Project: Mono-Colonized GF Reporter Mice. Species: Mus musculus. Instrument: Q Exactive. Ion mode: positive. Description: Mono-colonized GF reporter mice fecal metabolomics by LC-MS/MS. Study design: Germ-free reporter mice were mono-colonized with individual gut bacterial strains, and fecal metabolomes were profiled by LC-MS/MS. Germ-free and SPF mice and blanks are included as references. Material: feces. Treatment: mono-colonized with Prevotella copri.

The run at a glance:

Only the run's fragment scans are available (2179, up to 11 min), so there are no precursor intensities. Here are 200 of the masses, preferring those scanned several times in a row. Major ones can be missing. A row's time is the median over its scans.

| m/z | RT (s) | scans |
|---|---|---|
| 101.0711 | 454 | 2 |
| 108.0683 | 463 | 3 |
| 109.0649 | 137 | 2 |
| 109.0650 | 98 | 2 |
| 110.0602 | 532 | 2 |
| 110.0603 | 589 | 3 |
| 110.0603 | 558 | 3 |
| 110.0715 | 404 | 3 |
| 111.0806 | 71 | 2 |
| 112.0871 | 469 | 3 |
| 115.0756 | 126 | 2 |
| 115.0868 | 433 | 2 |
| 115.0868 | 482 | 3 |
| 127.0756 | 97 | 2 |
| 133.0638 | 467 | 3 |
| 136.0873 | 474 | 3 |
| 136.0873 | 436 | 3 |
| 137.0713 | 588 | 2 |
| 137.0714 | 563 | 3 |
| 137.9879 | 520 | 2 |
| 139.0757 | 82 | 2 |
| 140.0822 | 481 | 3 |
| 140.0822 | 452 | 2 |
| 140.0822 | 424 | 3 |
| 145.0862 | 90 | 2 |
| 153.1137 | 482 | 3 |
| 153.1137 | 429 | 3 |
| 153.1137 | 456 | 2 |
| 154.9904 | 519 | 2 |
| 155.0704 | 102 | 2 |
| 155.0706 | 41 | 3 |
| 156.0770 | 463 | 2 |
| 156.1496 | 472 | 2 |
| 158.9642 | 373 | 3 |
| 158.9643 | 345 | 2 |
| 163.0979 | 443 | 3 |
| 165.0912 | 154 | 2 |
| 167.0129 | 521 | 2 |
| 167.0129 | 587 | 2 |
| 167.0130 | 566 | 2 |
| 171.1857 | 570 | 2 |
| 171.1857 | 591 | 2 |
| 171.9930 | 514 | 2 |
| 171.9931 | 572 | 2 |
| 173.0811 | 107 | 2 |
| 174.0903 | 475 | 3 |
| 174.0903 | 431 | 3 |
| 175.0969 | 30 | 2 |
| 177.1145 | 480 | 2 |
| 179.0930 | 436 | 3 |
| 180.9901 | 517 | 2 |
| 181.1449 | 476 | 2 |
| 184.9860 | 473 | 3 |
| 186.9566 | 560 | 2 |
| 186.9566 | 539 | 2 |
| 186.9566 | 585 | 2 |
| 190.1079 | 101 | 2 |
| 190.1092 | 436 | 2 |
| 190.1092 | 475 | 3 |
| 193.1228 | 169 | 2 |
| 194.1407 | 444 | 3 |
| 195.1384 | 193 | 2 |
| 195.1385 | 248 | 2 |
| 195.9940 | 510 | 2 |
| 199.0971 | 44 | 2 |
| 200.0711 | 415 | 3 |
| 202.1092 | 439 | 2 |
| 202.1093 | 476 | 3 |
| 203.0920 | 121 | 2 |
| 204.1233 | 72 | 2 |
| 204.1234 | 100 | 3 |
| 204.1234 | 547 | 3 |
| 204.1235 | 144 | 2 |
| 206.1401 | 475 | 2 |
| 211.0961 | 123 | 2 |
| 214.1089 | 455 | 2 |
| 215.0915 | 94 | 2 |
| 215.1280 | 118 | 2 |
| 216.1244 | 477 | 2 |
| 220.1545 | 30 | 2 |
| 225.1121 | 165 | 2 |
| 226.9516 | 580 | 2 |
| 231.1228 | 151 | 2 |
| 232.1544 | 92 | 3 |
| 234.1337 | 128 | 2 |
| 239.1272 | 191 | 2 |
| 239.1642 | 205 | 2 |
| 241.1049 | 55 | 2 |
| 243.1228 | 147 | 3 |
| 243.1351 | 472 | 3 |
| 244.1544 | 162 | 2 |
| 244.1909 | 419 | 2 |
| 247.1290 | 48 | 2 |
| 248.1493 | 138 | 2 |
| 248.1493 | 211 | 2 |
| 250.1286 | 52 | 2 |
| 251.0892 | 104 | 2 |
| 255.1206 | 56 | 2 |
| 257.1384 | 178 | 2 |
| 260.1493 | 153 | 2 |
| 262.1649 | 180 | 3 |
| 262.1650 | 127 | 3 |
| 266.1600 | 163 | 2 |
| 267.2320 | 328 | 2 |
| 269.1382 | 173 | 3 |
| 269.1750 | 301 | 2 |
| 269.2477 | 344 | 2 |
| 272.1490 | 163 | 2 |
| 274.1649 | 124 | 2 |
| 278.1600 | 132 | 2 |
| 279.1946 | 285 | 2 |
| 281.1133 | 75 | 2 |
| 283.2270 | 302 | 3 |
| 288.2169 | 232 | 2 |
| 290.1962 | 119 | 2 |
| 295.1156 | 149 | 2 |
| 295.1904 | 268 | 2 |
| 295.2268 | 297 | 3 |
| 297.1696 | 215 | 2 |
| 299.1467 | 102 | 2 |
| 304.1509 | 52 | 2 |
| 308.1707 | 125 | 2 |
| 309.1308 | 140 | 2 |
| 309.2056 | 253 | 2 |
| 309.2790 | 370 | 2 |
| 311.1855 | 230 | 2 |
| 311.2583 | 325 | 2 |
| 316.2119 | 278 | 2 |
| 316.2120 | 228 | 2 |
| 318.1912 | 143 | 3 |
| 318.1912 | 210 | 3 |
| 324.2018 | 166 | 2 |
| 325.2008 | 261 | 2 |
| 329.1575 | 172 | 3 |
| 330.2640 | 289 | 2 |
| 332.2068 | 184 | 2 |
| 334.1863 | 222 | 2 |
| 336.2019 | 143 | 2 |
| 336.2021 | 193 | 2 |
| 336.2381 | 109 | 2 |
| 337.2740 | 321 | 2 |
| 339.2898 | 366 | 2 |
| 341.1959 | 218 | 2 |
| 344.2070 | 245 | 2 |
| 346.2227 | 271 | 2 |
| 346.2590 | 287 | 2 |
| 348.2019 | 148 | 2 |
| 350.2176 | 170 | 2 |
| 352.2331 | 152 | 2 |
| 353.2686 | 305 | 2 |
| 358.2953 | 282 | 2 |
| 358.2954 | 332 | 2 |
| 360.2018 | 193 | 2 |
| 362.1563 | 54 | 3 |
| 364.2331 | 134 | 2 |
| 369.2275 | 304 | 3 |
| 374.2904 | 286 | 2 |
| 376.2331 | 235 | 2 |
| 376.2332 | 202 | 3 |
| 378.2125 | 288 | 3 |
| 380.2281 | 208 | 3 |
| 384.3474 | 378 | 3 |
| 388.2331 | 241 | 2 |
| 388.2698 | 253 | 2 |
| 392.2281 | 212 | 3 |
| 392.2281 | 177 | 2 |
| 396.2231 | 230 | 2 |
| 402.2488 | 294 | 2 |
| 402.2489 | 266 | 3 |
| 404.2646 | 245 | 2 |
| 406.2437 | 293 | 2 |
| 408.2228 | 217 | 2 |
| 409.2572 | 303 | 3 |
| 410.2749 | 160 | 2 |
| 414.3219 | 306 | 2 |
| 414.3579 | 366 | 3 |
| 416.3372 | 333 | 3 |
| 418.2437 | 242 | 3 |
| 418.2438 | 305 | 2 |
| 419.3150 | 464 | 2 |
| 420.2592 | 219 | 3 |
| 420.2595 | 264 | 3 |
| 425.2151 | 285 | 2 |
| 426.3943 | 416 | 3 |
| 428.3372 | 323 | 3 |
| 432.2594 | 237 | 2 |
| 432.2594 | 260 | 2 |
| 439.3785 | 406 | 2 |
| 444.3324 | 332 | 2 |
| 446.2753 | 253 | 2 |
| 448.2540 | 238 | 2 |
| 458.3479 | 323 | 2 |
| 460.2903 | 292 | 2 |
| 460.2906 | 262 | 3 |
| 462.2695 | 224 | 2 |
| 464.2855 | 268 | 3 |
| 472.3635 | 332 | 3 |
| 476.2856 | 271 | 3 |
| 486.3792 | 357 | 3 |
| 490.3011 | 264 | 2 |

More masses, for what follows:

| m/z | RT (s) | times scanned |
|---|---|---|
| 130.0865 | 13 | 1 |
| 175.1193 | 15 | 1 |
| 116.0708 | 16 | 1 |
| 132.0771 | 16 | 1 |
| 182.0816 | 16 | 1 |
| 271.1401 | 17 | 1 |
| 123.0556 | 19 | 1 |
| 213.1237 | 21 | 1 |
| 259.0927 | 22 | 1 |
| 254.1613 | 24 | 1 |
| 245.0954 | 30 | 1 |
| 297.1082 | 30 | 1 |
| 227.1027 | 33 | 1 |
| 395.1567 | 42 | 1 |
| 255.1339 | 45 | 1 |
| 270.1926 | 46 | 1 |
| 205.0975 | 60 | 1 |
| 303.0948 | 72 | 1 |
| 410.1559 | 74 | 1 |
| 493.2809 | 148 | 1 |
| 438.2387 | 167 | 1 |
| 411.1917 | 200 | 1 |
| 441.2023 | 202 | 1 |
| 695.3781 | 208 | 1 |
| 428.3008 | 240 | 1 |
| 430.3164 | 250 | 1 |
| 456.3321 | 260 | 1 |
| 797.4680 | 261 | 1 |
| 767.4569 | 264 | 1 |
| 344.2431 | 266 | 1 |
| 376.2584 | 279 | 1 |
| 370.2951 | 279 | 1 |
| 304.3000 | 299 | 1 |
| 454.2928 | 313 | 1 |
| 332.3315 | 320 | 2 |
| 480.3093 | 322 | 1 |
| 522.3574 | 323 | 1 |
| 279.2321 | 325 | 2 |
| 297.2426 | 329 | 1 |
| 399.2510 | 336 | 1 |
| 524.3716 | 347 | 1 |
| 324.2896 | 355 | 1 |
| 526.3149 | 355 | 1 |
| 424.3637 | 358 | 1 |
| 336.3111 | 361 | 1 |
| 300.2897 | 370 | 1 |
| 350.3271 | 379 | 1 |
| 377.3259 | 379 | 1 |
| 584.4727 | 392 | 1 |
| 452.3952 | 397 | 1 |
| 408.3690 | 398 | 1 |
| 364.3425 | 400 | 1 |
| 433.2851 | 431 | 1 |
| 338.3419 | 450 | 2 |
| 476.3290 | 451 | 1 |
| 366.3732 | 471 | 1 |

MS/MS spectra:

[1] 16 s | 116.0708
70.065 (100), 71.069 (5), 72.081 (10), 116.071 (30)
[M+H]+ of C5H9NO2; a weak lead is Proline, O=C(O)C1CCCN1 or something close to it. Confidence 0.52. Likely class: Carboxylic acids and derivatives.
Assigned peaks:
- 70.065 C4H8N+ (CH2O2 lost)
- 72.081 C4H10N+ (CO2 lost)
- 116.071 precursor
Possible structures for C5H9NO2 [M+H]+ (probability):
- Proline, O=C(O)C1CCCN1 44%
- not listed 56%

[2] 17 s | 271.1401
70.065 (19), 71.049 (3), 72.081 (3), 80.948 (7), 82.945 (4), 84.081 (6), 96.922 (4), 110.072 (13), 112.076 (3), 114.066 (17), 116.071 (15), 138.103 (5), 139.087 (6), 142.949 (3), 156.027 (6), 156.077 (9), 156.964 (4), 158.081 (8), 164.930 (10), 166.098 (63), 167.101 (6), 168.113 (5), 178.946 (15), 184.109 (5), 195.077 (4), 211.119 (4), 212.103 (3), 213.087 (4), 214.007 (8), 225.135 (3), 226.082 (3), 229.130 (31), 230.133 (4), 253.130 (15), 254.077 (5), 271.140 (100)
Tentatively CC(=O)NC(CCCNc1nc(O)c(C)[nH]1)C(=O)O (C11H18N4O4, [M+H]+). Confidence 0.56. Likely class: Carboxylic acids and derivatives.
Assigned peaks:
- 70.065 C4H8N+
- 71.049 C4H7O+
- 72.081 C4H10N+
- 84.081 C5H10N+
- 110.072 C5H8N3+
- 114.066 C4H8N3O+
- 116.071 C5H10NO2+
- 138.103 C7H12N3+
- 139.087 C7H11N2O+
- 156.077 C6H10N3O2+
- 158.081 C7H12NO3+
- 166.098 C8H12N3O+
- 168.113 C8H14N3O+
- 184.109 C8H14N3O2+ (C3H5NO2 lost)
- 195.077 C9H11N2O3+ (C2H8N2O lost)
- 211.119 C9H15N4O2+ (C2H4O2 lost)
- 212.103 C9H14N3O3+ (C2H5NO lost)
- 213.087 C9H13N2O4+ (C2H6N2 lost)
- 225.135 C10H17N4O2+ (CH2O2 lost)
- 226.082 C9H12N3O4+ (C2H7N lost)
- 229.130 C9H17N4O3+ (C2H2O lost)
- 253.130 C11H17N4O3+ (H2O lost)
- 271.140 precursor
Possible structures for C11H18N4O4 [M+H]+ (probability):
- CC(=O)NC(CCCNc1nc(O)c(C)[nH]1)C(=O)O 56%
- not listed 44%

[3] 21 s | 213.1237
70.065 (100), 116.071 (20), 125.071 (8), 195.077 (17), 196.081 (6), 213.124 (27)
[M+H]+ of C10H16N2O3; probably Pro-Pro, O=C(O)C1CCCN1C(=O)C1CCCN1 or a near isomer. Confidence 0.71. Likely class: Carboxylic acids and derivatives.
Assigned peaks:
- 70.065 C4H8N+
- 116.071 C5H10NO2+ (C5H7NO lost)
- 125.071 C6H9N2O+ (C4H8O2 lost)
- 213.124 precursor

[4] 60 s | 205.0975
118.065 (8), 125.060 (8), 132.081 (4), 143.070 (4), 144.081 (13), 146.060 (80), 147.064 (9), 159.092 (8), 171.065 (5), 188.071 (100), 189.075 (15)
Tryptophan, C11H12N2O2, [M+H]+, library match (level 2). SMILES NC(Cc1c[nH]c2ccccc12)C(=O)O Alternative with the same formula: O=C(O)CNCc1c[nH]c2ccccc12. (Organoheterocyclic compounds / Indoles and derivatives).
Assigned peaks:
- 118.065 C8H8N+ (C3H5NO2 lost)
- 132.081 C9H10N+ (C2H3NO2 lost)
- 144.081 C10H10N+ (CH3NO2 lost)
- 146.060 C9H8NO+ (C2H5NO lost)
- 159.092 C10H11N2+ (CH2O2 lost)
- 188.071 C11H10NO2+ (NH3 lost)

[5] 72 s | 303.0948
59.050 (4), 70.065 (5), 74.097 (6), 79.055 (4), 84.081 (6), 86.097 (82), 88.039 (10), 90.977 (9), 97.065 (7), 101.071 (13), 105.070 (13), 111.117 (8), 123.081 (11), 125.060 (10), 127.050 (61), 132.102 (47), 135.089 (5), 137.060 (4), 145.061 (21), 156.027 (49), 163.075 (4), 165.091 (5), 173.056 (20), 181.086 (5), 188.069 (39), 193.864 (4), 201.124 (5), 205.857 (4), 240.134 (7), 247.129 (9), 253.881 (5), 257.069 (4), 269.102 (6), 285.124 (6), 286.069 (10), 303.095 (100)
[M+Na]+ of C13H16N2O5; a weak lead is Asp-Phe, NC(CC(=O)O)C(=O)NC(Cc1ccccc1)C(=O)O or something close to it. Confidence 0.63. Likely class: Carboxylic acids and derivatives.
Assigned peaks:
- 59.050 C3H7O+
- 70.065 C4H8N+
- 74.097 C4H12N+
- 79.055 C6H7+
- 84.081 C5H10N+
- 86.097 C5H12N+
- 88.039 C3H6NO2+
- 97.065 C6H9O+
- 101.071 C4H9N2O+
- 105.070 C8H9+
- 125.060 C7H9O2+
- 127.050 C5H7N2O2+
- 135.089 C6H12N2Na+
- 137.060 C8H9O2+
- 145.061 C5H9N2O3+
- 156.027 C4H7NNaO4+
- 163.075 C10H11O2+
- 165.091 C10H13O2+
- 173.056 C6H9N2O4+
- 181.086 C10H13O3+
- 188.069 C9H11NNaO2+
- 286.069 C13H13NNaO5+ (NH3 lost)
- 303.095 precursor

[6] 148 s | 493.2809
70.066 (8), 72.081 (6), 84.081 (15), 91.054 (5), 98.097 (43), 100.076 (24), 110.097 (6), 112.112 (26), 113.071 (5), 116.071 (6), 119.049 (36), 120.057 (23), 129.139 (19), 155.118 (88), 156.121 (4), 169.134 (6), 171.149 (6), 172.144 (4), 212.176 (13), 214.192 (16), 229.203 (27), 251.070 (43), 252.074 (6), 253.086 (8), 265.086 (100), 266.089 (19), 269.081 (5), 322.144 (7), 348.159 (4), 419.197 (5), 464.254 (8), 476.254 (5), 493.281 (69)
[M+H]+ of C28H36N4O4; a weak lead is O=C1C2c3cc(ccc3OC2c2ccc(O)cc2)C2CC(O)=NCCCN1CCCCNCCCN2 or something close to it. Confidence 0.51.
Assigned peaks:
- 70.066 C4H8N+
- 72.081 C4H10N+
- 84.081 C5H10N+
- 91.054 C7H7+
- 98.097 C6H12N+
- 100.076 C5H10NO+
- 110.097 C7H12N+
- 112.112 C7H14N+
- 113.071 C5H9N2O+
- 116.071 C5H10NO2+
- 119.049 C8H7O+
- 120.057 C8H8O+•
- 129.139 C7H17N2+
- 155.118 C8H15N2O+
- 169.134 C9H17N2O+
- 171.149 C9H19N2O+
- 172.144 C8H18N3O+
- 212.176 C11H22N3O+
- 214.192 C11H24N3O+
- 229.203 C11H25N4O+
- 251.070 C16H11O3+
- 253.086 C16H13O3+
- 265.086 C17H13O3+
- 269.081 C16H13O4+
- 322.144 C20H20NO3+
- 348.159 C22H22NO3+
- 419.197 C25H27N2O4+ (C3H10N2 lost)
- 464.254 C27H34N3O4+ (CH3N lost)
- 476.254 C28H34N3O4+ (NH3 lost)
- 493.281 precursor
Possible structures for C28H36N4O4 [M+H]+ (probability):
- O=C1C2c3cc(ccc3OC2c2ccc(O)cc2)C2CC(O)=NCCCN1CCCCNCCCN2 35%
- O=C1CC2NCCCNCCCCN(CCCN1)C(=O)C=Cc1ccc(O)c(c1)Oc1ccc2cc1 12%
- O=C1CC2NCCCNCCCCN(CCCN1)C(=O)C1c3c(cccc32)OC1c1ccc(O)cc1 11%
- O=C1CC2NCCCCNCCCN(CCCN1)C(=O)C1c3cc2ccc3OC1c1ccc(O)cc1 6%
- not listed 36%

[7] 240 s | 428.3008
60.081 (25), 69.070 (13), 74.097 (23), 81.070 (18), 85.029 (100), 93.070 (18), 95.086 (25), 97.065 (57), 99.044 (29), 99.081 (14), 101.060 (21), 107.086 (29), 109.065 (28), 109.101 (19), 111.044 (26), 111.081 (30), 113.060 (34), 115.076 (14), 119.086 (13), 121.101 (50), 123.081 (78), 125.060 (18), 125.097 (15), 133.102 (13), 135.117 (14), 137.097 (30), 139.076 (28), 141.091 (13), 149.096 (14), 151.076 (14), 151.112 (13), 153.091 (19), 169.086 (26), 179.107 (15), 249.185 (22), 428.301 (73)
CAR 16:2;O2, C23H41NO6, [M+H]+; acylcarnitine by its class-specific fragments.
Assigned peaks:
- 60.081 C3H10N+
- 69.070 C5H9+
- 74.097 C4H12N+
- 81.070 C6H9+
- 85.029 C4H5O2+
- 93.070 C7H9+
- 95.086 C7H11+
- 97.065 C6H9O+
- 99.044 C5H7O2+
- 99.081 C6H11O+
- 101.060 C5H9O2+
- 107.086 C8H11+
- 109.065 C7H9O+
- 109.101 C8H13+
- 111.044 C6H7O2+
- 111.081 C7H11O+
- 113.060 C6H9O2+
- 115.076 C6H11O2+
- 119.086 C9H11+
- 125.060 C7H9O2+
- 133.102 C10H13+
- 135.117 C10H15+
- 139.076 C8H11O2+
- 141.091 C8H13O2+
- 149.096 C10H13O+
- 151.076 C9H11O2+
- 151.112 C10H15O+
- 153.091 C9H13O2+
- 169.086 C9H13O3+
- 179.107 C11H15O2+
- 249.185 C16H25O2+
- 428.301 precursor

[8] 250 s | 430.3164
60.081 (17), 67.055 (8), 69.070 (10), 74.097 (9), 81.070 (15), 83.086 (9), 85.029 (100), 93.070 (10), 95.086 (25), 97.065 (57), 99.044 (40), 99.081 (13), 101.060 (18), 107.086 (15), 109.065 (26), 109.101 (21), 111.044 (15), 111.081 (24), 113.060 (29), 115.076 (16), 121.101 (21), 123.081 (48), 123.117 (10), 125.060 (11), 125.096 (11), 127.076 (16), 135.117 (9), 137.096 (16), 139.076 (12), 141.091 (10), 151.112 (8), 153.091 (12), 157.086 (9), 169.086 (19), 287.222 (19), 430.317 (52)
Level 3: CAR 16:1;O2 | C23H43NO6 | [M+H]+.
Assigned peaks:
- 60.081 C3H10N+
- 67.055 C5H7+
- 69.070 C5H9+
- 74.097 C4H12N+
- 81.070 C6H9+
- 83.086 C6H11+
- 85.029 C4H5O2+
- 93.070 C7H9+
- 95.086 C7H11+
- 97.065 C6H9O+
- 99.044 C5H7O2+
- 99.081 C6H11O+
- 101.060 C5H9O2+
- 107.086 C8H11+
- 109.065 C7H9O+
- 109.101 C8H13+
- 111.044 C6H7O2+
- 111.081 C7H11O+
- 113.060 C6H9O2+
- 115.076 C6H11O2+
- 123.117 C9H15+
- 125.060 C7H9O2+
- 127.076 C7H11O2+
- 135.117 C10H15+
- 139.076 C8H11O2+
- 141.091 C8H13O2+
- 151.112 C10H15O+
- 153.091 C9H13O2+
- 157.086 C8H13O3+
- 169.086 C9H13O3+
- 287.222 C16H31O4+
- 430.317 precursor

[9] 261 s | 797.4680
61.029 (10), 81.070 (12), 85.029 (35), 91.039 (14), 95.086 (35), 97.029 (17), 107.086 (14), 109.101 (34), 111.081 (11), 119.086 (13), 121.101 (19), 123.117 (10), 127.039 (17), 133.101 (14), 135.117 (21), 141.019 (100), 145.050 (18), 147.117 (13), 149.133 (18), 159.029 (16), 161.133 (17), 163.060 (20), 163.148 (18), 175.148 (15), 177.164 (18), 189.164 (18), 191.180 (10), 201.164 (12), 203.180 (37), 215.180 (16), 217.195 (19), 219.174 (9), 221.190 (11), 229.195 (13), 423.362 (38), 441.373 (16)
[M+H]+ of C42H68O14; a weak lead is Soyasaponin III, CC1(C)CC(O)C2(C)CCC3(C)C(=CCC4C5(C)CCC(OC6OC(C(=O)O)C(O)C(O)C6OC6OC(CO)C(O)C(O)C6O)C(C)(CO)C5CCC43C)C2C1 or something close to it. Confidence 0.52.
Assigned peaks:
- 61.029 C2H5O2+
- 81.070 C6H9+
- 85.029 C4H5O2+
- 91.039 C3H7O3+
- 95.086 C7H11+
- 97.029 C5H5O2+
- 107.086 C8H11+
- 109.101 C8H13+
- 111.081 C7H11O+
- 119.086 C9H11+
- 123.117 C9H15+
- 127.039 C6H7O3+
- 133.101 C10H13+
- 135.117 C10H15+
- 141.019 C6H5O4+
- 145.050 C6H9O4+
- 147.117 C11H15+
- 149.133 C11H17+
- 159.029 C6H7O5+
- 161.133 C12H17+
- 163.060 C6H11O5+
- 163.148 C12H19+
- 175.148 C13H19+
- 177.164 C13H21+
- 189.164 C14H21+
- 191.180 C14H23+
- 201.164 C15H21+
- 203.180 C15H23+
- 215.180 C16H23+
- 217.195 C16H25+
- 219.174 C15H23O+
- 221.190 C15H25O+
- 229.195 C17H25+
- 423.362 C30H47O+
- 441.373 C30H49O2+
Possible structures for C42H68O14 [M+H]+ (probability):
- Soyasaponin III, CC1(C)CC(O)C2(C)CCC3(C)C(=CCC4C5(C)CCC(OC6OC(C(=O)O)C(O)C(O)C6OC6OC(CO)C(O)C(O)C6O)C(C)(CO)C5CCC43C)C2C1 29%
- not listed 71%

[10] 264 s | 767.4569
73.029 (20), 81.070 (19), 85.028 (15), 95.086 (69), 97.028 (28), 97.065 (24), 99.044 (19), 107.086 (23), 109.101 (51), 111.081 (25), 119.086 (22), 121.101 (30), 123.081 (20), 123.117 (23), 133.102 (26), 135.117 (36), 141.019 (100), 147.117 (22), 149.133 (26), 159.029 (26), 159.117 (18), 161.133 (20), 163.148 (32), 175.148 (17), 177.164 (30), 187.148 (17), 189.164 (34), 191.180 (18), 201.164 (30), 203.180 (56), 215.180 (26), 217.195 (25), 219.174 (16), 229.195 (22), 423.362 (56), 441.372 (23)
[M+H]+ of C41H66O13; probably Soyasaponin IV, CC1(C)CC(O)C2(C)CCC3(C)C(=CCC4C5(C)CCC(OC6OC(C(=O)O)C(O)C(O)C6OC6OCC(O)C(O)C6O)C(C)(CO)C5CCC43C)C2C1 or a near isomer. Confidence 0.88. Likely class: Prenol lipids.
Assigned peaks:
- 73.029 C3H5O2+
- 81.070 C6H9+
- 85.028 C4H5O2+
- 95.086 C7H11+
- 97.028 C5H5O2+
- 97.065 C6H9O+
- 99.044 C5H7O2+
- 107.086 C8H11+
- 109.101 C8H13+
- 111.081 C7H11O+
- 119.086 C9H11+
- 123.117 C9H15+
- 133.102 C10H13+
- 135.117 C10H15+
- 141.019 C6H5O4+
- 147.117 C11H15+
- 149.133 C11H17+
- 159.029 C6H7O5+
- 159.117 C12H15+
- 161.133 C12H17+
- 163.148 C12H19+
- 175.148 C13H19+
- 177.164 C13H21+
- 187.148 C14H19+
- 189.164 C14H21+
- 191.180 C14H23+
- 201.164 C15H21+
- 203.180 C15H23+
- 215.180 C16H23+
- 217.195 C16H25+
- 219.174 C15H23O+
- 229.195 C17H25+
- 423.362 C30H47O+
- 441.372 C30H49O2+
Possible structures for C41H66O13 [M+H]+ (probability):
- Soyasaponin IV, CC1(C)CC(O)C2(C)CCC3(C)C(=CCC4C5(C)CCC(OC6OC(C(=O)O)C(O)C(O)C6OC6OCC(O)C(O)C6O)C(C)(CO)C5CCC43C)C2C1 17%
- not listed 83%

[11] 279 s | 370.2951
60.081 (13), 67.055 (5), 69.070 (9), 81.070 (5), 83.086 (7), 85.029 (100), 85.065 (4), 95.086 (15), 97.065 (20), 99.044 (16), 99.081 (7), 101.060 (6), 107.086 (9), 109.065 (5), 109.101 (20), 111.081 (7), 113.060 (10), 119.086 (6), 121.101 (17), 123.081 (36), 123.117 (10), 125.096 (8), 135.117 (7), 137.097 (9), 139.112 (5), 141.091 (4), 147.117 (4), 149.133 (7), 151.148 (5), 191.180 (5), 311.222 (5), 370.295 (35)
Fragments are those of a acylcarnitine. Mass fits CAR 14:1, C21H39NO4, as [M+H]+. The chain is known only by its carbons and double bonds.
Assigned peaks:
- 60.081 C3H10N+
- 67.055 C5H7+
- 69.070 C5H9+
- 81.070 C6H9+
- 83.086 C6H11+
- 85.029 C4H5O2+
- 85.065 C5H9O+
- 95.086 C7H11+
- 97.065 C6H9O+
- 99.044 C5H7O2+
- 99.081 C6H11O+
- 101.060 C5H9O2+
- 107.086 C8H11+
- 109.065 C7H9O+
- 109.101 C8H13+
- 111.081 C7H11O+
- 113.060 C6H9O2+
- 119.086 C9H11+
- 123.117 C9H15+
- 135.117 C10H15+
- 139.112 C9H15O+
- 141.091 C8H13O2+
- 147.117 C11H15+
- 149.133 C11H17+
- 151.148 C11H19+
- 191.180 C14H23+
- 311.222 C18H31O4+ (C3H9N lost)
- 370.295 precursor

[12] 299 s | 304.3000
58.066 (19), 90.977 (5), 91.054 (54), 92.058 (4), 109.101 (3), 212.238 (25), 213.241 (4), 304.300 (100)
Benzododecinium, CCCCCCCCCCCC[N+](C)(C)Cc1ccccc1 or a close isomer (C21H38N, [M]+). Confidence 0.93. Likely class: Benzene and substituted derivatives.
Assigned peaks:
- 58.066 C3H8N+
- 91.054 C7H7+
- 109.101 C8H13+
- 212.238 C14H30N+ (C7H8 lost)
- 304.300 precursor

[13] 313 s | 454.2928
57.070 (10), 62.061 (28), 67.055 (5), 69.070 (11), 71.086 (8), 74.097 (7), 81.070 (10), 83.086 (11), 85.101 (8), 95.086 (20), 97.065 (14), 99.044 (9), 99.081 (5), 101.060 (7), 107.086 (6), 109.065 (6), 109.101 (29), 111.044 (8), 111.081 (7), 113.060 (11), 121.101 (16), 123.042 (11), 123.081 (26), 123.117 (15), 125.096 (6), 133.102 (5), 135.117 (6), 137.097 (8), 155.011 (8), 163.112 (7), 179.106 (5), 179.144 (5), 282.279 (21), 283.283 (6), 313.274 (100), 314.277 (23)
LPE 16:0, C21H44NO7P, [M+H]+; lysophosphatidylethanolamine by its class-specific fragments.
Assigned peaks:
- 57.070 C4H9+
- 62.061 C2H8NO+
- 67.055 C5H7+
- 69.070 C5H9+
- 71.086 C5H11+
- 74.097 C4H12N+
- 81.070 C6H9+
- 83.086 C6H11+
- 85.101 C6H13+
- 95.086 C7H11+
- 97.065 C6H9O+
- 99.044 C5H7O2+
- 99.081 C6H11O+
- 101.060 C5H9O2+
- 107.086 C8H11+
- 109.065 C7H9O+
- 109.101 C8H13+
- 111.044 C6H7O2+
- 111.081 C7H11O+
- 113.060 C6H9O2+
- 123.117 C9H15+
- 133.102 C10H13+
- 135.117 C10H15+
- 155.011 C3H8O5P+
- 163.112 C11H15O+
- 179.106 C11H15O2+
- 179.144 C12H19O+
- 282.279 C18H36NO+
- 313.274 C19H37O3+

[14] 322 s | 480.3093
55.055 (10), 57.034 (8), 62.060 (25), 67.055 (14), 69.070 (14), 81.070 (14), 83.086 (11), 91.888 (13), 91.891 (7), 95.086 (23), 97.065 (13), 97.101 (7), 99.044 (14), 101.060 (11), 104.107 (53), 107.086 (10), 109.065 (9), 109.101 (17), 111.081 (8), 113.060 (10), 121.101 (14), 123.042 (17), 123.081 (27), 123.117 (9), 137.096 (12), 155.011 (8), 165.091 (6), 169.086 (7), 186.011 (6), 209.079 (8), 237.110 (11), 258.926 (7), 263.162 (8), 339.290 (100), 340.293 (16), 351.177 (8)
Fragments are those of a lysophosphatidylethanolamine. Mass fits LPE 18:1, C23H46NO7P, as [M+H]+.
Assigned peaks:
- 55.055 C4H7+
- 57.034 C3H5O+
- 62.060 C2H8NO+
- 67.055 C5H7+
- 69.070 C5H9+
- 81.070 C6H9+
- 83.086 C6H11+
- 95.086 C7H11+
- 97.065 C6H9O+
- 97.101 C7H13+
- 99.044 C5H7O2+
- 101.060 C5H9O2+
- 107.086 C8H11+
- 109.065 C7H9O+
- 109.101 C8H13+
- 111.081 C7H11O+
- 113.060 C6H9O2+
- 123.117 C9H15+
- 155.011 C3H8O5P+
- 165.091 C10H13O2+
- 169.086 C9H13O3+
- 339.290 C21H39O3+

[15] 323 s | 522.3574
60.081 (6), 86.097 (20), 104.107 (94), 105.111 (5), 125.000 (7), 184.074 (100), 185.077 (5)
Level 3: LPC 18:1 | C26H52NO7P | [M+H]+. The chain is known only by its carbons and double bonds.
Assigned peaks:
- 60.081 C3H10N+
- 86.097 C5H12N+
- 104.107 C5H14NO+
- 125.000 C2H6O4P+
- 184.074 C5H15NO4P+

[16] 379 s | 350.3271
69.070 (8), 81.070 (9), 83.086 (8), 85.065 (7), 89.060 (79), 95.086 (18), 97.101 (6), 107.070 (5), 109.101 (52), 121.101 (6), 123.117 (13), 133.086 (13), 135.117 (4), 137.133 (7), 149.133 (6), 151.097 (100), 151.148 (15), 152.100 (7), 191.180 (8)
[M+NH4]+ of C19H40O4; a weak lead is 2-[2-(2-tridecoxyethoxy)ethoxy]ethanol, CCCCCCCCCCCCCOCCOCCOCCO or something close to it. Confidence 0.51. Likely class: Organooxygen compounds.
Assigned peaks:
- 69.070 C5H9+
- 81.070 C6H9+
- 83.086 C6H11+
- 85.065 C5H9O+
- 95.086 C7H11+
- 97.101 C7H13+
- 107.070 C4H11O3+
- 109.101 C8H13+
- 123.117 C9H15+
- 135.117 C10H15+
- 137.133 C10H17+
- 149.133 C11H17+
- 151.097 C6H15O4+
- 151.148 C11H19+
- 191.180 C14H23+
Possible structures for C19H40O4 [M+NH4]+ (probability):
- 2-[2-(2-tridecoxyethoxy)ethoxy]ethanol, CCCCCCCCCCCCCOCCOCCOCCO 38%
- 2-[2-(2-tridecan-2-yloxyethoxy)ethoxy]ethanol, CCCCCCCCCCCC(C)OCCOCCOCCO 5%
- 2-[2-[2-(11-methyldodecoxy)ethoxy]ethoxy]ethanol, CC(C)CCCCCCCCCCOCCOCCOCCO 4%
- not listed 53%

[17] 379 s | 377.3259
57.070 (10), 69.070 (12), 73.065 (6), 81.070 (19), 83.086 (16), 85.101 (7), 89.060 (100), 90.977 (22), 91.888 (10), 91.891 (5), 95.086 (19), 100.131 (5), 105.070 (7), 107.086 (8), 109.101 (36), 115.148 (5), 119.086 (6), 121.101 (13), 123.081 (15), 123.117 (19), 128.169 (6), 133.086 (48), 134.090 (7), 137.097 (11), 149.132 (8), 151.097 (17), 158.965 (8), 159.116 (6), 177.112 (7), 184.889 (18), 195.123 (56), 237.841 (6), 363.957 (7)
[M+H]+ of C21H44O5; a weak lead is 2-[2-[2-(2-tridecoxyethoxy)ethoxy]ethoxy]ethanol, CCCCCCCCCCCCCOCCOCCOCCOCCO or something close to it. Confidence 0.55. Likely class: Organooxygen compounds.
Assigned peaks:
- 57.070 C4H9+
- 69.070 C5H9+
- 73.065 C4H9O+
- 81.070 C6H9+
- 83.086 C6H11+
- 85.101 C6H13+
- 95.086 C7H11+
- 105.070 C8H9+
- 107.086 C8H11+
- 109.101 C8H13+
- 115.148 C8H19+
- 119.086 C9H11+
- 123.117 C9H15+
- 149.132 C11H17+
- 151.097 C6H15O4+
- 159.116 C12H15+
- 195.123 C8H19O5+

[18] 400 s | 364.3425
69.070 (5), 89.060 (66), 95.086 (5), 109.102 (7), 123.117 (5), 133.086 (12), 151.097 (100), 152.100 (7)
[M+NH4]+ of C20H42O4; a weak lead is 2-[2-(2-tetradecoxyethoxy)ethoxy]ethanol, CCCCCCCCCCCCCCOCCOCCOCCO or something close to it. Confidence 0.50. Likely class: Organooxygen compounds.
Assigned peaks:
- 69.070 C5H9+
- 95.086 C7H11+
- 109.102 C8H13+
- 123.117 C9H15+
- 151.097 C6H15O4+

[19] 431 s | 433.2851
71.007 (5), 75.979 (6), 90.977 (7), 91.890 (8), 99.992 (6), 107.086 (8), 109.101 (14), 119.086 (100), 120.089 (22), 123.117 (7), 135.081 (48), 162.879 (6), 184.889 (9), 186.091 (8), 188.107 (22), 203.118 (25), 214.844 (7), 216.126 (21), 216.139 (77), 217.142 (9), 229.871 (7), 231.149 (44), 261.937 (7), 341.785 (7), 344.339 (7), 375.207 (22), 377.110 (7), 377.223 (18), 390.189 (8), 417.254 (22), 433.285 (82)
Likely CCOc1ccc2c(c1)C(C)=CC(C)(C)N2c1cc(OCC)cc2c1NC(C)(C)C=C2C (C28H36N2O2, [M+H]+). Confidence 0.73.
Assigned peaks:
- 107.086 C8H11+
- 109.101 C8H13+
- 119.086 C9H11+
- 123.117 C9H15+
- 135.081 C9H11O+
- 186.091 C12H12NO+
- 188.107 C12H14NO+
- 203.118 C12H15N2O+
- 216.126 C13H16N2O+•
- 216.139 C14H18NO+
- 231.149 C14H19N2O+
- 375.207 C24H27N2O2+ (C4H10 lost)
- 377.223 C24H29N2O2+ (C4H8 lost)
- 417.254 C27H33N2O2+ (CH4 lost)
- 433.285 precursor
Possible structures for C28H36N2O2 [M+H]+ (probability):
- CCOc1ccc2c(c1)C(C)=CC(C)(C)N2c1cc(OCC)cc2c1NC(C)(C)C=C2C 73%
- not listed 27%

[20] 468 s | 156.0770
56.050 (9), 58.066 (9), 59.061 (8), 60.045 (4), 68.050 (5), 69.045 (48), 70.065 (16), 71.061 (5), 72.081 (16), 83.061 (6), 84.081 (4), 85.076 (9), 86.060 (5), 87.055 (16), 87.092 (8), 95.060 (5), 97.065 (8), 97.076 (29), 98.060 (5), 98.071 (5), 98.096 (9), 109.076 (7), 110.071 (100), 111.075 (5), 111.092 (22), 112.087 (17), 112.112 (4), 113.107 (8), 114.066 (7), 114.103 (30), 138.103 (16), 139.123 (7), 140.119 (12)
Tentatively histidine, NC(Cc1c[nH]cn1)C(=O)O (C6H9N3O2, [M+H]+). Confidence 0.63.
Assigned peaks:
- 56.050 C3H6N+
- 58.066 C3H8N+ (C3H2N2O2 lost)
- 59.061 C2H7N2+ (C4H3NO2 lost)
- 60.045 C2H6NO+ (C4H4N2O lost)
- 68.050 C4H6N+ (C2H4N2O2 lost)
- 69.045 C3H5N2+ (C3H5NO2 lost)
- 70.065 C4H8N+ (C2H2N2O2 lost)
- 71.061 C3H7N2+ (C3H3NO2 lost)
- 72.081 C4H10N+ (C2N2O2 lost)
- 83.061 C4H7N2+ (C2H3NO2 lost)
- 84.081 C5H10N+ (CN2O2 lost)
- 85.076 C4H9N2+ (C2HNO2 lost)
- 86.060 C4H8NO+ (C2H2N2O lost)
- 87.055 C3H7N2O+ (C3H3NO lost)
- 95.060 C5H7N2+ (CH3NO2 lost)
- 97.076 C5H9N2+ (CHNO2 lost)
- 98.060 C5H8NO+ (CH2N2O lost)
- 98.071 C4H8N3+ (C2H2O2 lost)
- 110.071 C5H8N3+ (CH2O2 lost)
- 112.087 C5H10N3+ (CO2 lost)
- 114.066 C4H8N3O+ (C2H2O lost)
Possible structures for C6H9N3O2 [M+H]+ (probability):
- histidine, NC(Cc1c[nH]cn1)C(=O)O 63%
- not listed 37%

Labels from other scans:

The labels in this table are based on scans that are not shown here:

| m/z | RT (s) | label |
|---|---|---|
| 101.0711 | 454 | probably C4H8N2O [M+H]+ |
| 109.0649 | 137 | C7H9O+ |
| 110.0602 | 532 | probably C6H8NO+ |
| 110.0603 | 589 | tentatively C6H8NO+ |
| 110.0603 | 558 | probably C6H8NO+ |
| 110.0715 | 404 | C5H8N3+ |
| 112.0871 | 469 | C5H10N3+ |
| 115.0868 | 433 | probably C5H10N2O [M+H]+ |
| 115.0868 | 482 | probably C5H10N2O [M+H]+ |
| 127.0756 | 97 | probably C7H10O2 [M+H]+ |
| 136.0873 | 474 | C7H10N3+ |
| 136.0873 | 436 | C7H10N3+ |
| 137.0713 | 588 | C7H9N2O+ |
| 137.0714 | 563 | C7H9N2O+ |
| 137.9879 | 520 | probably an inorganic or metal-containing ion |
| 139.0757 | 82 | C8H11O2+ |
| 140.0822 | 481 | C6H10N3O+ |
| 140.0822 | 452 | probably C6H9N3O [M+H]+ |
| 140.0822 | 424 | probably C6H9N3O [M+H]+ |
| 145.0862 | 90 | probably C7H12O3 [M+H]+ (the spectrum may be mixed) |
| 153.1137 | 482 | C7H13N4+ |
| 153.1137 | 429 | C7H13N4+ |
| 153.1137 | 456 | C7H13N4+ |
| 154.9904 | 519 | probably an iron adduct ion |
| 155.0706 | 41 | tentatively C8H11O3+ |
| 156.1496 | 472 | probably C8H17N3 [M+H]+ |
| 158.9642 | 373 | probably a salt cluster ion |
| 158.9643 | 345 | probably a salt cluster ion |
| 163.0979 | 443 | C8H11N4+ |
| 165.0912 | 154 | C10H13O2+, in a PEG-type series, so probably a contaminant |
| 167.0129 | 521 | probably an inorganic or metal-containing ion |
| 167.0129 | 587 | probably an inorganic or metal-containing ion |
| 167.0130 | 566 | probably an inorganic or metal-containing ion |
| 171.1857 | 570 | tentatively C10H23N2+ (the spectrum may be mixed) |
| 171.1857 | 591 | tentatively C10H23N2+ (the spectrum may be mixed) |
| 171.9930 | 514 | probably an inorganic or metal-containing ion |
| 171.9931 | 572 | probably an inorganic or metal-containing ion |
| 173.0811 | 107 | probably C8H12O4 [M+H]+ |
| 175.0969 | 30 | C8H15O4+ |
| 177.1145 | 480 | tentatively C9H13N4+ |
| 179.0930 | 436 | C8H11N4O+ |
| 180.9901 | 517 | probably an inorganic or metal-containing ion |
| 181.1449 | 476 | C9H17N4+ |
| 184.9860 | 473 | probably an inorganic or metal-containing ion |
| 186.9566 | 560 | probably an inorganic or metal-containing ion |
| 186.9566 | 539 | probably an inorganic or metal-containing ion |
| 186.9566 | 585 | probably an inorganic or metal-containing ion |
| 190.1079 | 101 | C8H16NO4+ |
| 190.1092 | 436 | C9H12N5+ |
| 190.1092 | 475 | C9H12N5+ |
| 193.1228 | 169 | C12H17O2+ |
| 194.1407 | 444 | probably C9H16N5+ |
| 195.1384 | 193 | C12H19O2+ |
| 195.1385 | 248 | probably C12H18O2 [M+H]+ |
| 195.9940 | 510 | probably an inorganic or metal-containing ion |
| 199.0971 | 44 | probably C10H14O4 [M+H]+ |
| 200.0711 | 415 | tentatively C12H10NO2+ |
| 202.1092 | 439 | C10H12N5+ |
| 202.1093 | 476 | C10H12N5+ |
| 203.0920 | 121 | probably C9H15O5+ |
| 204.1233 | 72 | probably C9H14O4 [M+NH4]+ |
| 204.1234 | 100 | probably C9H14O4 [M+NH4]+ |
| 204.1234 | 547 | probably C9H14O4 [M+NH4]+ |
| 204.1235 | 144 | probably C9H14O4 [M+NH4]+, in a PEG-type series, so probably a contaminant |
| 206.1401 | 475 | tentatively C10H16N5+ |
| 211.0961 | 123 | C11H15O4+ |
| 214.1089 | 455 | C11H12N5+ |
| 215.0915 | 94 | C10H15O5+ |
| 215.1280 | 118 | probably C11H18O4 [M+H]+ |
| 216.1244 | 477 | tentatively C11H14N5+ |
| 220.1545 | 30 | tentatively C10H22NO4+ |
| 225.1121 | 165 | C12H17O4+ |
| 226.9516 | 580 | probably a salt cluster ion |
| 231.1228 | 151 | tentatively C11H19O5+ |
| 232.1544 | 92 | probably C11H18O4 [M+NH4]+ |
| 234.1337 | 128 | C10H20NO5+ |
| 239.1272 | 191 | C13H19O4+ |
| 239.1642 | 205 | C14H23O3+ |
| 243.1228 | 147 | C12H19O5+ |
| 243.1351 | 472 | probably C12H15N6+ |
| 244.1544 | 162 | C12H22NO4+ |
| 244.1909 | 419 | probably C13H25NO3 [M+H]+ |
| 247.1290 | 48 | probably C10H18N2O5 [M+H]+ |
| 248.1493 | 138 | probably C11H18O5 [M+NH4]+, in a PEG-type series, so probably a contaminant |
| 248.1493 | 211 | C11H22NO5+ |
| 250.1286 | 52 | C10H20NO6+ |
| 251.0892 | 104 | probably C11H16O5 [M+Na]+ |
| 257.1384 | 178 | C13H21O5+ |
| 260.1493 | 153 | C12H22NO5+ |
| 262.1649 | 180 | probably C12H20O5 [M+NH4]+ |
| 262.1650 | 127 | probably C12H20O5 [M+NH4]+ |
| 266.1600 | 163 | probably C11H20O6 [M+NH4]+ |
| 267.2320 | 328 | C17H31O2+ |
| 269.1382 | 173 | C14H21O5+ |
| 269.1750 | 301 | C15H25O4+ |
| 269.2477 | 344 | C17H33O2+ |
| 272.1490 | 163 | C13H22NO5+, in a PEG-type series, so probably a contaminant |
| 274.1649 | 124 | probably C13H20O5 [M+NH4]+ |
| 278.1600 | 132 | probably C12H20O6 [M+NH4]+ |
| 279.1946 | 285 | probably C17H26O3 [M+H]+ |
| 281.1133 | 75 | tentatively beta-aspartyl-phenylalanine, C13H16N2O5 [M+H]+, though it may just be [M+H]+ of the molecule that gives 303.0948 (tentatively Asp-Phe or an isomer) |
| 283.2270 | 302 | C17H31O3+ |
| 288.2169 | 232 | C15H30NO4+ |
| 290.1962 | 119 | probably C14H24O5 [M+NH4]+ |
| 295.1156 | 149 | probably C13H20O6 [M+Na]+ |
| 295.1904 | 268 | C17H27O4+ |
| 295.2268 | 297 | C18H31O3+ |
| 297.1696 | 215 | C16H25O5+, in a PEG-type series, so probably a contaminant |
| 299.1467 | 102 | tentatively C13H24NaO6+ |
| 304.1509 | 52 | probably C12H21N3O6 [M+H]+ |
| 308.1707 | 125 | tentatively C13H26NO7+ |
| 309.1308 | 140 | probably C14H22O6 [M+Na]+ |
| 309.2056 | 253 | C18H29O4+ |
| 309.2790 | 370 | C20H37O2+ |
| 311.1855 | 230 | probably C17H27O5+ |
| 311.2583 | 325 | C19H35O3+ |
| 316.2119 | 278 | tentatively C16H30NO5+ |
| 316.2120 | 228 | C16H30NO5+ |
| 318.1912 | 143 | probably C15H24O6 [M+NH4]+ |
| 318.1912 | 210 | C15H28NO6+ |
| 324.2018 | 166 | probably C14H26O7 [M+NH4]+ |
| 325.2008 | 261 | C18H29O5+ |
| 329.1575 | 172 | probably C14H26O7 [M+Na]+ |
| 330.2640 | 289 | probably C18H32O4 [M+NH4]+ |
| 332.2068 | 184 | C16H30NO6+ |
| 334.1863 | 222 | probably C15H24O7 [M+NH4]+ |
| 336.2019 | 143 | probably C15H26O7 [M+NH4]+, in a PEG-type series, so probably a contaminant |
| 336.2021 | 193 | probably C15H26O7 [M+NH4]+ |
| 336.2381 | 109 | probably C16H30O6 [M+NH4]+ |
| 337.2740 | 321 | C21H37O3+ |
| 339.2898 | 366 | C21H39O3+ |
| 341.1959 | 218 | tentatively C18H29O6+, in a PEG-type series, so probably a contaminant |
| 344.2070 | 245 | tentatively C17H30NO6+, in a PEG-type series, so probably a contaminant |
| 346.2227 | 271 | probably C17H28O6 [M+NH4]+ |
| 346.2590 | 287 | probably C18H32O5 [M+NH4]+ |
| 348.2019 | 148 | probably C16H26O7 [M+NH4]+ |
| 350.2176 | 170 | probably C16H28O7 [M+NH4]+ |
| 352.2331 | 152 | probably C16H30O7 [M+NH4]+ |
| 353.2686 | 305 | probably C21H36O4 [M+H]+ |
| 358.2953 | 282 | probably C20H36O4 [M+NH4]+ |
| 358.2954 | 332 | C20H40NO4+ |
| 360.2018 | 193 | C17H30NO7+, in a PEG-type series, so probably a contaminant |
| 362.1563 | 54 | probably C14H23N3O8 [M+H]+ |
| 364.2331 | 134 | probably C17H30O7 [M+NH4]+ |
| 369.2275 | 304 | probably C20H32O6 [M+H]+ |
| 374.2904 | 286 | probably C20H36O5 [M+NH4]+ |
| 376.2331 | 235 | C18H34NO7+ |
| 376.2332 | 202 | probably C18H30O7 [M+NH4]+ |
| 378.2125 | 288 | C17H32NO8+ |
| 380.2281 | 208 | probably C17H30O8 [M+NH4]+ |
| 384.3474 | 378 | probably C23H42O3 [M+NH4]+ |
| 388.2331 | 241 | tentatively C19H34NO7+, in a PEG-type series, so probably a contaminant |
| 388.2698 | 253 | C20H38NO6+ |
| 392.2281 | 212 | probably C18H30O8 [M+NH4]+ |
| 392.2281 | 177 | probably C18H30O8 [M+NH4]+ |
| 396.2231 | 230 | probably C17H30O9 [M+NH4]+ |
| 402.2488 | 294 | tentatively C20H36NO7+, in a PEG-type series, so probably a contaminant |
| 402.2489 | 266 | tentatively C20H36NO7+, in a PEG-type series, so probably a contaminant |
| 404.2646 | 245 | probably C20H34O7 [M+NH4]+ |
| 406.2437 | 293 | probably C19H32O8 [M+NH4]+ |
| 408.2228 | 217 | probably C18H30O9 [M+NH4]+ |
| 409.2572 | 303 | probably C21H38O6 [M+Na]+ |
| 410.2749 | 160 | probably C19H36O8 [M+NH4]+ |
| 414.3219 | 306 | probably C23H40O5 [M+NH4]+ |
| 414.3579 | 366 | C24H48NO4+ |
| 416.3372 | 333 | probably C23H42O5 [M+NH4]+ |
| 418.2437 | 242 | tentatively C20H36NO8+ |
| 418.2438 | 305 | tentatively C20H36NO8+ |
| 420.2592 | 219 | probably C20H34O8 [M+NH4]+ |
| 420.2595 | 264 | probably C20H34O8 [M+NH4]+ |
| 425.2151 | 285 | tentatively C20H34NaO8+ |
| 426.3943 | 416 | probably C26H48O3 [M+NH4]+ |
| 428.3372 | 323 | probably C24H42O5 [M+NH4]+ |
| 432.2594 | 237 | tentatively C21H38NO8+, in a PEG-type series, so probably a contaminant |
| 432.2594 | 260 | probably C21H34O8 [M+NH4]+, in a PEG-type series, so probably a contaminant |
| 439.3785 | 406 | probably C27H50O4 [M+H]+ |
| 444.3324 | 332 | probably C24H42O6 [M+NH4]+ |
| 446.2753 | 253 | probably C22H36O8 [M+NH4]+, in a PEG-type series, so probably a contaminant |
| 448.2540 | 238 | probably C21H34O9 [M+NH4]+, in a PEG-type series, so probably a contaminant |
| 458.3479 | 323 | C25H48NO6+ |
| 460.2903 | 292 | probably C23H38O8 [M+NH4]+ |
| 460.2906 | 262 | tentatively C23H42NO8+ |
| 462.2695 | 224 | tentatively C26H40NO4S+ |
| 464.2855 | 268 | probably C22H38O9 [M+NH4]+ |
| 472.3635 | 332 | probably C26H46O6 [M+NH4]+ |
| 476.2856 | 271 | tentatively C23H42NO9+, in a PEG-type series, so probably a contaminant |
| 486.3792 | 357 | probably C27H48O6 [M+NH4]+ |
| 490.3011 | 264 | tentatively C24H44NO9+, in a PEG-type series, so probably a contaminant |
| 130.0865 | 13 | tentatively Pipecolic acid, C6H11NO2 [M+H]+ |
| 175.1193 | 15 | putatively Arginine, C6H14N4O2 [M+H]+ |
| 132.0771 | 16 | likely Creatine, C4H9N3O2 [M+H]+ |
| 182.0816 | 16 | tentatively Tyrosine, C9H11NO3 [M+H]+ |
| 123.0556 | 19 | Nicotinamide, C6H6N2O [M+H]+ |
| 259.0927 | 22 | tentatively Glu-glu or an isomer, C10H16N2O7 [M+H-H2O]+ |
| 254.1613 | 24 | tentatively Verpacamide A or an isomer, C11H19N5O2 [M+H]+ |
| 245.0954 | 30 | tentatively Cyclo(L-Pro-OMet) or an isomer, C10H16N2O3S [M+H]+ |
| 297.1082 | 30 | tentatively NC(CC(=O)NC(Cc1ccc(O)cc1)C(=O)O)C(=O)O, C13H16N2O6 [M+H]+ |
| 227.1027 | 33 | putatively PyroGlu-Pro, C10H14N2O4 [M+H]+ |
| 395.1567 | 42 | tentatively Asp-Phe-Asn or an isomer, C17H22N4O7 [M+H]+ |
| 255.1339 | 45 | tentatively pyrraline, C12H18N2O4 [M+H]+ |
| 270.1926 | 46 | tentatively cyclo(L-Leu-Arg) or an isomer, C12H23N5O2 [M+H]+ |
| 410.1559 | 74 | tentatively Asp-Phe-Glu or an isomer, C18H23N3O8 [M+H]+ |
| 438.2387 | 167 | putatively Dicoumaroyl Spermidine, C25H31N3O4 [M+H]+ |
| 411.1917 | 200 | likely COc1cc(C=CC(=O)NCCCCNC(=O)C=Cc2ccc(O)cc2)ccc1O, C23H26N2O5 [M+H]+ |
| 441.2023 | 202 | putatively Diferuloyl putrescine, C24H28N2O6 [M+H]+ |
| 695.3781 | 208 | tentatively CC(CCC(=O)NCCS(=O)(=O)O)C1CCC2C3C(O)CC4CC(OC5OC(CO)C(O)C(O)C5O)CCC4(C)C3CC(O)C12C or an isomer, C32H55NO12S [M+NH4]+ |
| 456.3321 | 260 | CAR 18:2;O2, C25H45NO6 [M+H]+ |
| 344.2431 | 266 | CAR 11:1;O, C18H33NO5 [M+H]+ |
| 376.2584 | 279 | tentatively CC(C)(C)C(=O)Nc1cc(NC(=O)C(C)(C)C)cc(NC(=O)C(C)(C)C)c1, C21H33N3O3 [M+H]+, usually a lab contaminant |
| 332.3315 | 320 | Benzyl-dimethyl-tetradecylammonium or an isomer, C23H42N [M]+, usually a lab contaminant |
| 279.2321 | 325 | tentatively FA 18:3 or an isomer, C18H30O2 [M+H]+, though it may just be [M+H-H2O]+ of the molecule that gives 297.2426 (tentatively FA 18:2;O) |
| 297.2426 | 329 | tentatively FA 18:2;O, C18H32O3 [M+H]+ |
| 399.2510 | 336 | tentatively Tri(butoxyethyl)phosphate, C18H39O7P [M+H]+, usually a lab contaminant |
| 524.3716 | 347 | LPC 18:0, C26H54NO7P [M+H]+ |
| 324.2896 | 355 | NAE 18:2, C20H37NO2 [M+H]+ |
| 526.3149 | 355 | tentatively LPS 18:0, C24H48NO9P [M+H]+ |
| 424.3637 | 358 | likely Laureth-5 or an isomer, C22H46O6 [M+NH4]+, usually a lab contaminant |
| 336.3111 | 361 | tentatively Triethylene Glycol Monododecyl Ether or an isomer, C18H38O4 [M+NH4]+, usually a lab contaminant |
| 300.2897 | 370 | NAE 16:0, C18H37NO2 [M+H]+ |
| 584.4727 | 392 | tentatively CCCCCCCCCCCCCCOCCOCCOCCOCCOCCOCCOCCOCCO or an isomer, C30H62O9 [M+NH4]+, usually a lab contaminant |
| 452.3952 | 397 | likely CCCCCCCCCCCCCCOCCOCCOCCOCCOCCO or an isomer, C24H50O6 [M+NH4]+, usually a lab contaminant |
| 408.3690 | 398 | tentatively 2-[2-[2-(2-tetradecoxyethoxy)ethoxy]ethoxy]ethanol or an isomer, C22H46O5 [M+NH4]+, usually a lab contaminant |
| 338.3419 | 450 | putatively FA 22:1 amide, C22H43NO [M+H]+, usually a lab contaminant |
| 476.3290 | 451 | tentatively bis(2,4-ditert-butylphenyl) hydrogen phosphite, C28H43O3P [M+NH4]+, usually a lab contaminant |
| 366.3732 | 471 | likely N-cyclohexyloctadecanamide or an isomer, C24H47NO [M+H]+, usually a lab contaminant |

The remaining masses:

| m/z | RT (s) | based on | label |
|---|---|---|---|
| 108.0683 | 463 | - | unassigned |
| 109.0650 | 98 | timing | probably [M+H-H2O]+ of the molecule that gives 127.0756 (C7H10O2) |
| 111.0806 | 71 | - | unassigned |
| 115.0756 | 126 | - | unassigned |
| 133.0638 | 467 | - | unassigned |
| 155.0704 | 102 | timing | probably [M+H-H2O]+ of the molecule that gives 173.0811 (C8H12O4) |
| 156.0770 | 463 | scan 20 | tentatively histidine, C6H9N3O2 [M+H]+ |
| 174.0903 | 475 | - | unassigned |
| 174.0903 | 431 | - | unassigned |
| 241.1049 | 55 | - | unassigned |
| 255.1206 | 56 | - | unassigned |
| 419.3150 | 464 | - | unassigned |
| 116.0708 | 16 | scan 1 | tentatively Proline or an isomer, C5H9NO2 [M+H]+ |
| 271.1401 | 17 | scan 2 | tentatively CC(=O)NC(CCCNc1nc(O)c(C)[nH]1)C(=O)O, C11H18N4O4 [M+H]+ |
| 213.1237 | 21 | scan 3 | likely Pro-Pro or an isomer, C10H16N2O3 [M+H]+ |
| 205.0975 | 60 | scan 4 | putatively Tryptophan or an isomer, C11H12N2O2 [M+H]+ |
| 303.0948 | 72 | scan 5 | tentatively Asp-Phe or an isomer, C13H16N2O5 [M+Na]+ |
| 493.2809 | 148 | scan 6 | tentatively O=C1C2c3cc(ccc3OC2c2ccc(O)cc2)C2CC(O)=NCCCN1CCCCNCCCN2 or an isomer, C28H36N4O4 [M+H]+ |
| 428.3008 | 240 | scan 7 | CAR 16:2;O2, C23H41NO6 [M+H]+ |
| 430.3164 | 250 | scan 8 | CAR 16:1;O2, C23H43NO6 [M+H]+ |
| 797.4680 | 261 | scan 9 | tentatively Soyasaponin III or an isomer, C42H68O14 [M+H]+ |
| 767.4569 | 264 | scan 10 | likely Soyasaponin IV or an isomer, C41H66O13 [M+H]+ |
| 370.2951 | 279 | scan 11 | CAR 14:1, C21H39NO4 [M+H]+ |
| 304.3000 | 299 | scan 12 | Benzododecinium or an isomer, C21H38N [M]+, usually a lab contaminant |
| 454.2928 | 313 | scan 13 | LPE 16:0, C21H44NO7P [M+H]+ |
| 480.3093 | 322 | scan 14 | LPE 18:1, C23H46NO7P [M+H]+ |
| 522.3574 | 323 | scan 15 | LPC 18:1, C26H52NO7P [M+H]+ |
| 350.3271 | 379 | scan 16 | tentatively 2-[2-(2-tridecoxyethoxy)ethoxy]ethanol or an isomer, C19H40O4 [M+NH4]+, usually a lab contaminant |
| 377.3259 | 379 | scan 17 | tentatively 2-[2-[2-(2-tridecoxyethoxy)ethoxy]ethoxy]ethanol or an isomer, C21H44O5 [M+H]+, usually a lab contaminant |
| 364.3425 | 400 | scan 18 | tentatively 2-[2-(2-tetradecoxyethoxy)ethoxy]ethanol or an isomer, C20H42O4 [M+NH4]+, usually a lab contaminant |
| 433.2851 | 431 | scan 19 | likely CCOc1ccc2c(c1)C(C)=CC(C)(C)N2c1cc(OCC)cc2c1NC(C)(C)C=C2C, C28H36N2O2 [M+H]+, usually a lab contaminant |

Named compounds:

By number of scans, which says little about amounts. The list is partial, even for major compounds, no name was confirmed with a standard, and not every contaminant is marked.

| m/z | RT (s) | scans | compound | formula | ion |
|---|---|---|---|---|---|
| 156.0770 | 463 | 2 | tentatively histidine | C6H9N3O2 | [M+H]+ |
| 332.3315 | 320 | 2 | Benzyl-dimethyl-tetradecylammonium or an isomer, usually a lab contaminant | C23H42N | [M]+ |
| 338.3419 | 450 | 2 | putatively FA 22:1 amide, usually a lab contaminant | C22H43NO | [M+H]+ |
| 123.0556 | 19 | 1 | Nicotinamide | C6H6N2O | [M+H]+ |
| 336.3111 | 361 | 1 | tentatively Triethylene Glycol Monododecyl Ether or an isomer, usually a lab contaminant | C18H38O4 | [M+NH4]+ |
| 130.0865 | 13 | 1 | tentatively Pipecolic acid | C6H11NO2 | [M+H]+ |
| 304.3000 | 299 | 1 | Benzododecinium or an isomer, usually a lab contaminant | C21H38N | [M]+ |
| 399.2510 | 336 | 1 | tentatively Tri(butoxyethyl)phosphate, usually a lab contaminant | C18H39O7P | [M+H]+ |
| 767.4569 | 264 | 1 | likely Soyasaponin IV or an isomer | C41H66O13 | [M+H]+ |
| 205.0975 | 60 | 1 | putatively Tryptophan or an isomer | C11H12N2O2 | [M+H]+ |
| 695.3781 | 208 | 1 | tentatively CC(CCC(=O)NCCS(=O)(=O)O)C1CCC2C3C(O)CC4CC(OC5OC(CO)C(O)C(O)C5O)CCC4(C)C3CC(O)C12C or an isomer | C32H55NO12S | [M+NH4]+ |
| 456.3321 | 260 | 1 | CAR 18:2;O2 | C25H45NO6 | [M+H]+ |
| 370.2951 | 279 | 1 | CAR 14:1 | C21H39NO4 | [M+H]+ |
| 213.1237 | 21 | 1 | likely Pro-Pro or an isomer | C10H16N2O3 | [M+H]+ |
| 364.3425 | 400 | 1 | tentatively 2-[2-(2-tetradecoxyethoxy)ethoxy]ethanol or an isomer, usually a lab contaminant | C20H42O4 | [M+NH4]+ |
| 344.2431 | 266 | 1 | CAR 11:1;O | C18H33NO5 | [M+H]+ |
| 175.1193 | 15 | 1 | putatively Arginine | C6H14N4O2 | [M+H]+ |
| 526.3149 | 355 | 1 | tentatively LPS 18:0 | C24H48NO9P | [M+H]+ |
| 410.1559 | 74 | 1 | tentatively Asp-Phe-Glu or an isomer | C18H23N3O8 | [M+H]+ |
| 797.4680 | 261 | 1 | tentatively Soyasaponin III or an isomer | C42H68O14 | [M+H]+ |
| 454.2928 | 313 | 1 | LPE 16:0 | C21H44NO7P | [M+H]+ |
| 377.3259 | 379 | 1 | tentatively 2-[2-[2-(2-tridecoxyethoxy)ethoxy]ethoxy]ethanol or an isomer, usually a lab contaminant | C21H44O5 | [M+H]+ |
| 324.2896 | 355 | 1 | NAE 18:2 | C20H37NO2 | [M+H]+ |
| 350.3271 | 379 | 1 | tentatively 2-[2-(2-tridecoxyethoxy)ethoxy]ethanol or an isomer, usually a lab contaminant | C19H40O4 | [M+NH4]+ |
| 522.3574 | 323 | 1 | LPC 18:1 | C26H52NO7P | [M+H]+ |
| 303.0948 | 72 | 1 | tentatively Asp-Phe or an isomer | C13H16N2O5 | [M+Na]+ |
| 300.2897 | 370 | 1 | NAE 16:0 | C18H37NO2 | [M+H]+ |
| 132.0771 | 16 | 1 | likely Creatine | C4H9N3O2 | [M+H]+ |
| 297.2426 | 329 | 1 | tentatively FA 18:2;O | C18H32O3 | [M+H]+ |
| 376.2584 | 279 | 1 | tentatively CC(C)(C)C(=O)Nc1cc(NC(=O)C(C)(C)C)cc(NC(=O)C(C)(C)C)c1, usually a lab contaminant | C21H33N3O3 | [M+H]+ |
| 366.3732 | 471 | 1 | likely N-cyclohexyloctadecanamide or an isomer, usually a lab contaminant | C24H47NO | [M+H]+ |
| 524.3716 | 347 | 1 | LPC 18:0 | C26H54NO7P | [M+H]+ |
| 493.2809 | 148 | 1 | tentatively O=C1C2c3cc(ccc3OC2c2ccc(O)cc2)C2CC(O)=NCCCN1CCCCNCCCN2 or an isomer | C28H36N4O4 | [M+H]+ |
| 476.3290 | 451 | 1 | tentatively bis(2,4-ditert-butylphenyl) hydrogen phosphite, usually a lab contaminant | C28H43O3P | [M+NH4]+ |
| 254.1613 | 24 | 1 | tentatively Verpacamide A or an isomer | C11H19N5O2 | [M+H]+ |
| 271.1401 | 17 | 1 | tentatively CC(=O)NC(CCCNc1nc(O)c(C)[nH]1)C(=O)O | C11H18N4O4 | [M+H]+ |
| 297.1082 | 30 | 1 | tentatively NC(CC(=O)NC(Cc1ccc(O)cc1)C(=O)O)C(=O)O | C13H16N2O6 | [M+H]+ |
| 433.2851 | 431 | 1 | likely CCOc1ccc2c(c1)C(C)=CC(C)(C)N2c1cc(OCC)cc2c1NC(C)(C)C=C2C, usually a lab contaminant | C28H36N2O2 | [M+H]+ |
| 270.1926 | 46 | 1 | tentatively cyclo(L-Leu-Arg) or an isomer | C12H23N5O2 | [M+H]+ |
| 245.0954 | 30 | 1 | tentatively Cyclo(L-Pro-OMet) or an isomer | C10H16N2O3S | [M+H]+ |
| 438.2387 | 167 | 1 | putatively Dicoumaroyl Spermidine | C25H31N3O4 | [M+H]+ |
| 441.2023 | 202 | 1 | putatively Diferuloyl putrescine | C24H28N2O6 | [M+H]+ |
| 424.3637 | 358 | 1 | likely Laureth-5 or an isomer, usually a lab contaminant | C22H46O6 | [M+NH4]+ |
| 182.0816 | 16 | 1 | tentatively Tyrosine | C9H11NO3 | [M+H]+ |
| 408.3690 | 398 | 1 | tentatively 2-[2-[2-(2-tetradecoxyethoxy)ethoxy]ethoxy]ethanol or an isomer, usually a lab contaminant | C22H46O5 | [M+NH4]+ |
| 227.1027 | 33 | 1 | putatively PyroGlu-Pro | C10H14N2O4 | [M+H]+ |
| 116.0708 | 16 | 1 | tentatively Proline or an isomer | C5H9NO2 | [M+H]+ |
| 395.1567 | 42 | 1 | tentatively Asp-Phe-Asn or an isomer | C17H22N4O7 | [M+H]+ |
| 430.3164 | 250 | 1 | CAR 16:1;O2 | C23H43NO6 | [M+H]+ |
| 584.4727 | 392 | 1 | tentatively CCCCCCCCCCCCCCOCCOCCOCCOCCOCCOCCOCCOCCO or an isomer, usually a lab contaminant | C30H62O9 | [M+NH4]+ |
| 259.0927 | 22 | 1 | tentatively Glu-glu or an isomer | C10H16N2O7 | [M+H-H2O]+ |
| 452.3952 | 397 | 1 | likely CCCCCCCCCCCCCCOCCOCCOCCOCCOCCO or an isomer, usually a lab contaminant | C24H50O6 | [M+NH4]+ |
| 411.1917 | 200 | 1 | likely COc1cc(C=CC(=O)NCCCCNC(=O)C=Cc2ccc(O)cc2)ccc1O | C23H26N2O5 | [M+H]+ |
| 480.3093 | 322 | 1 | LPE 18:1 | C23H46NO7P | [M+H]+ |
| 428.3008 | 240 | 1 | CAR 16:2;O2 | C23H41NO6 | [M+H]+ |
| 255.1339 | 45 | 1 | tentatively pyrraline | C12H18N2O4 | [M+H]+ |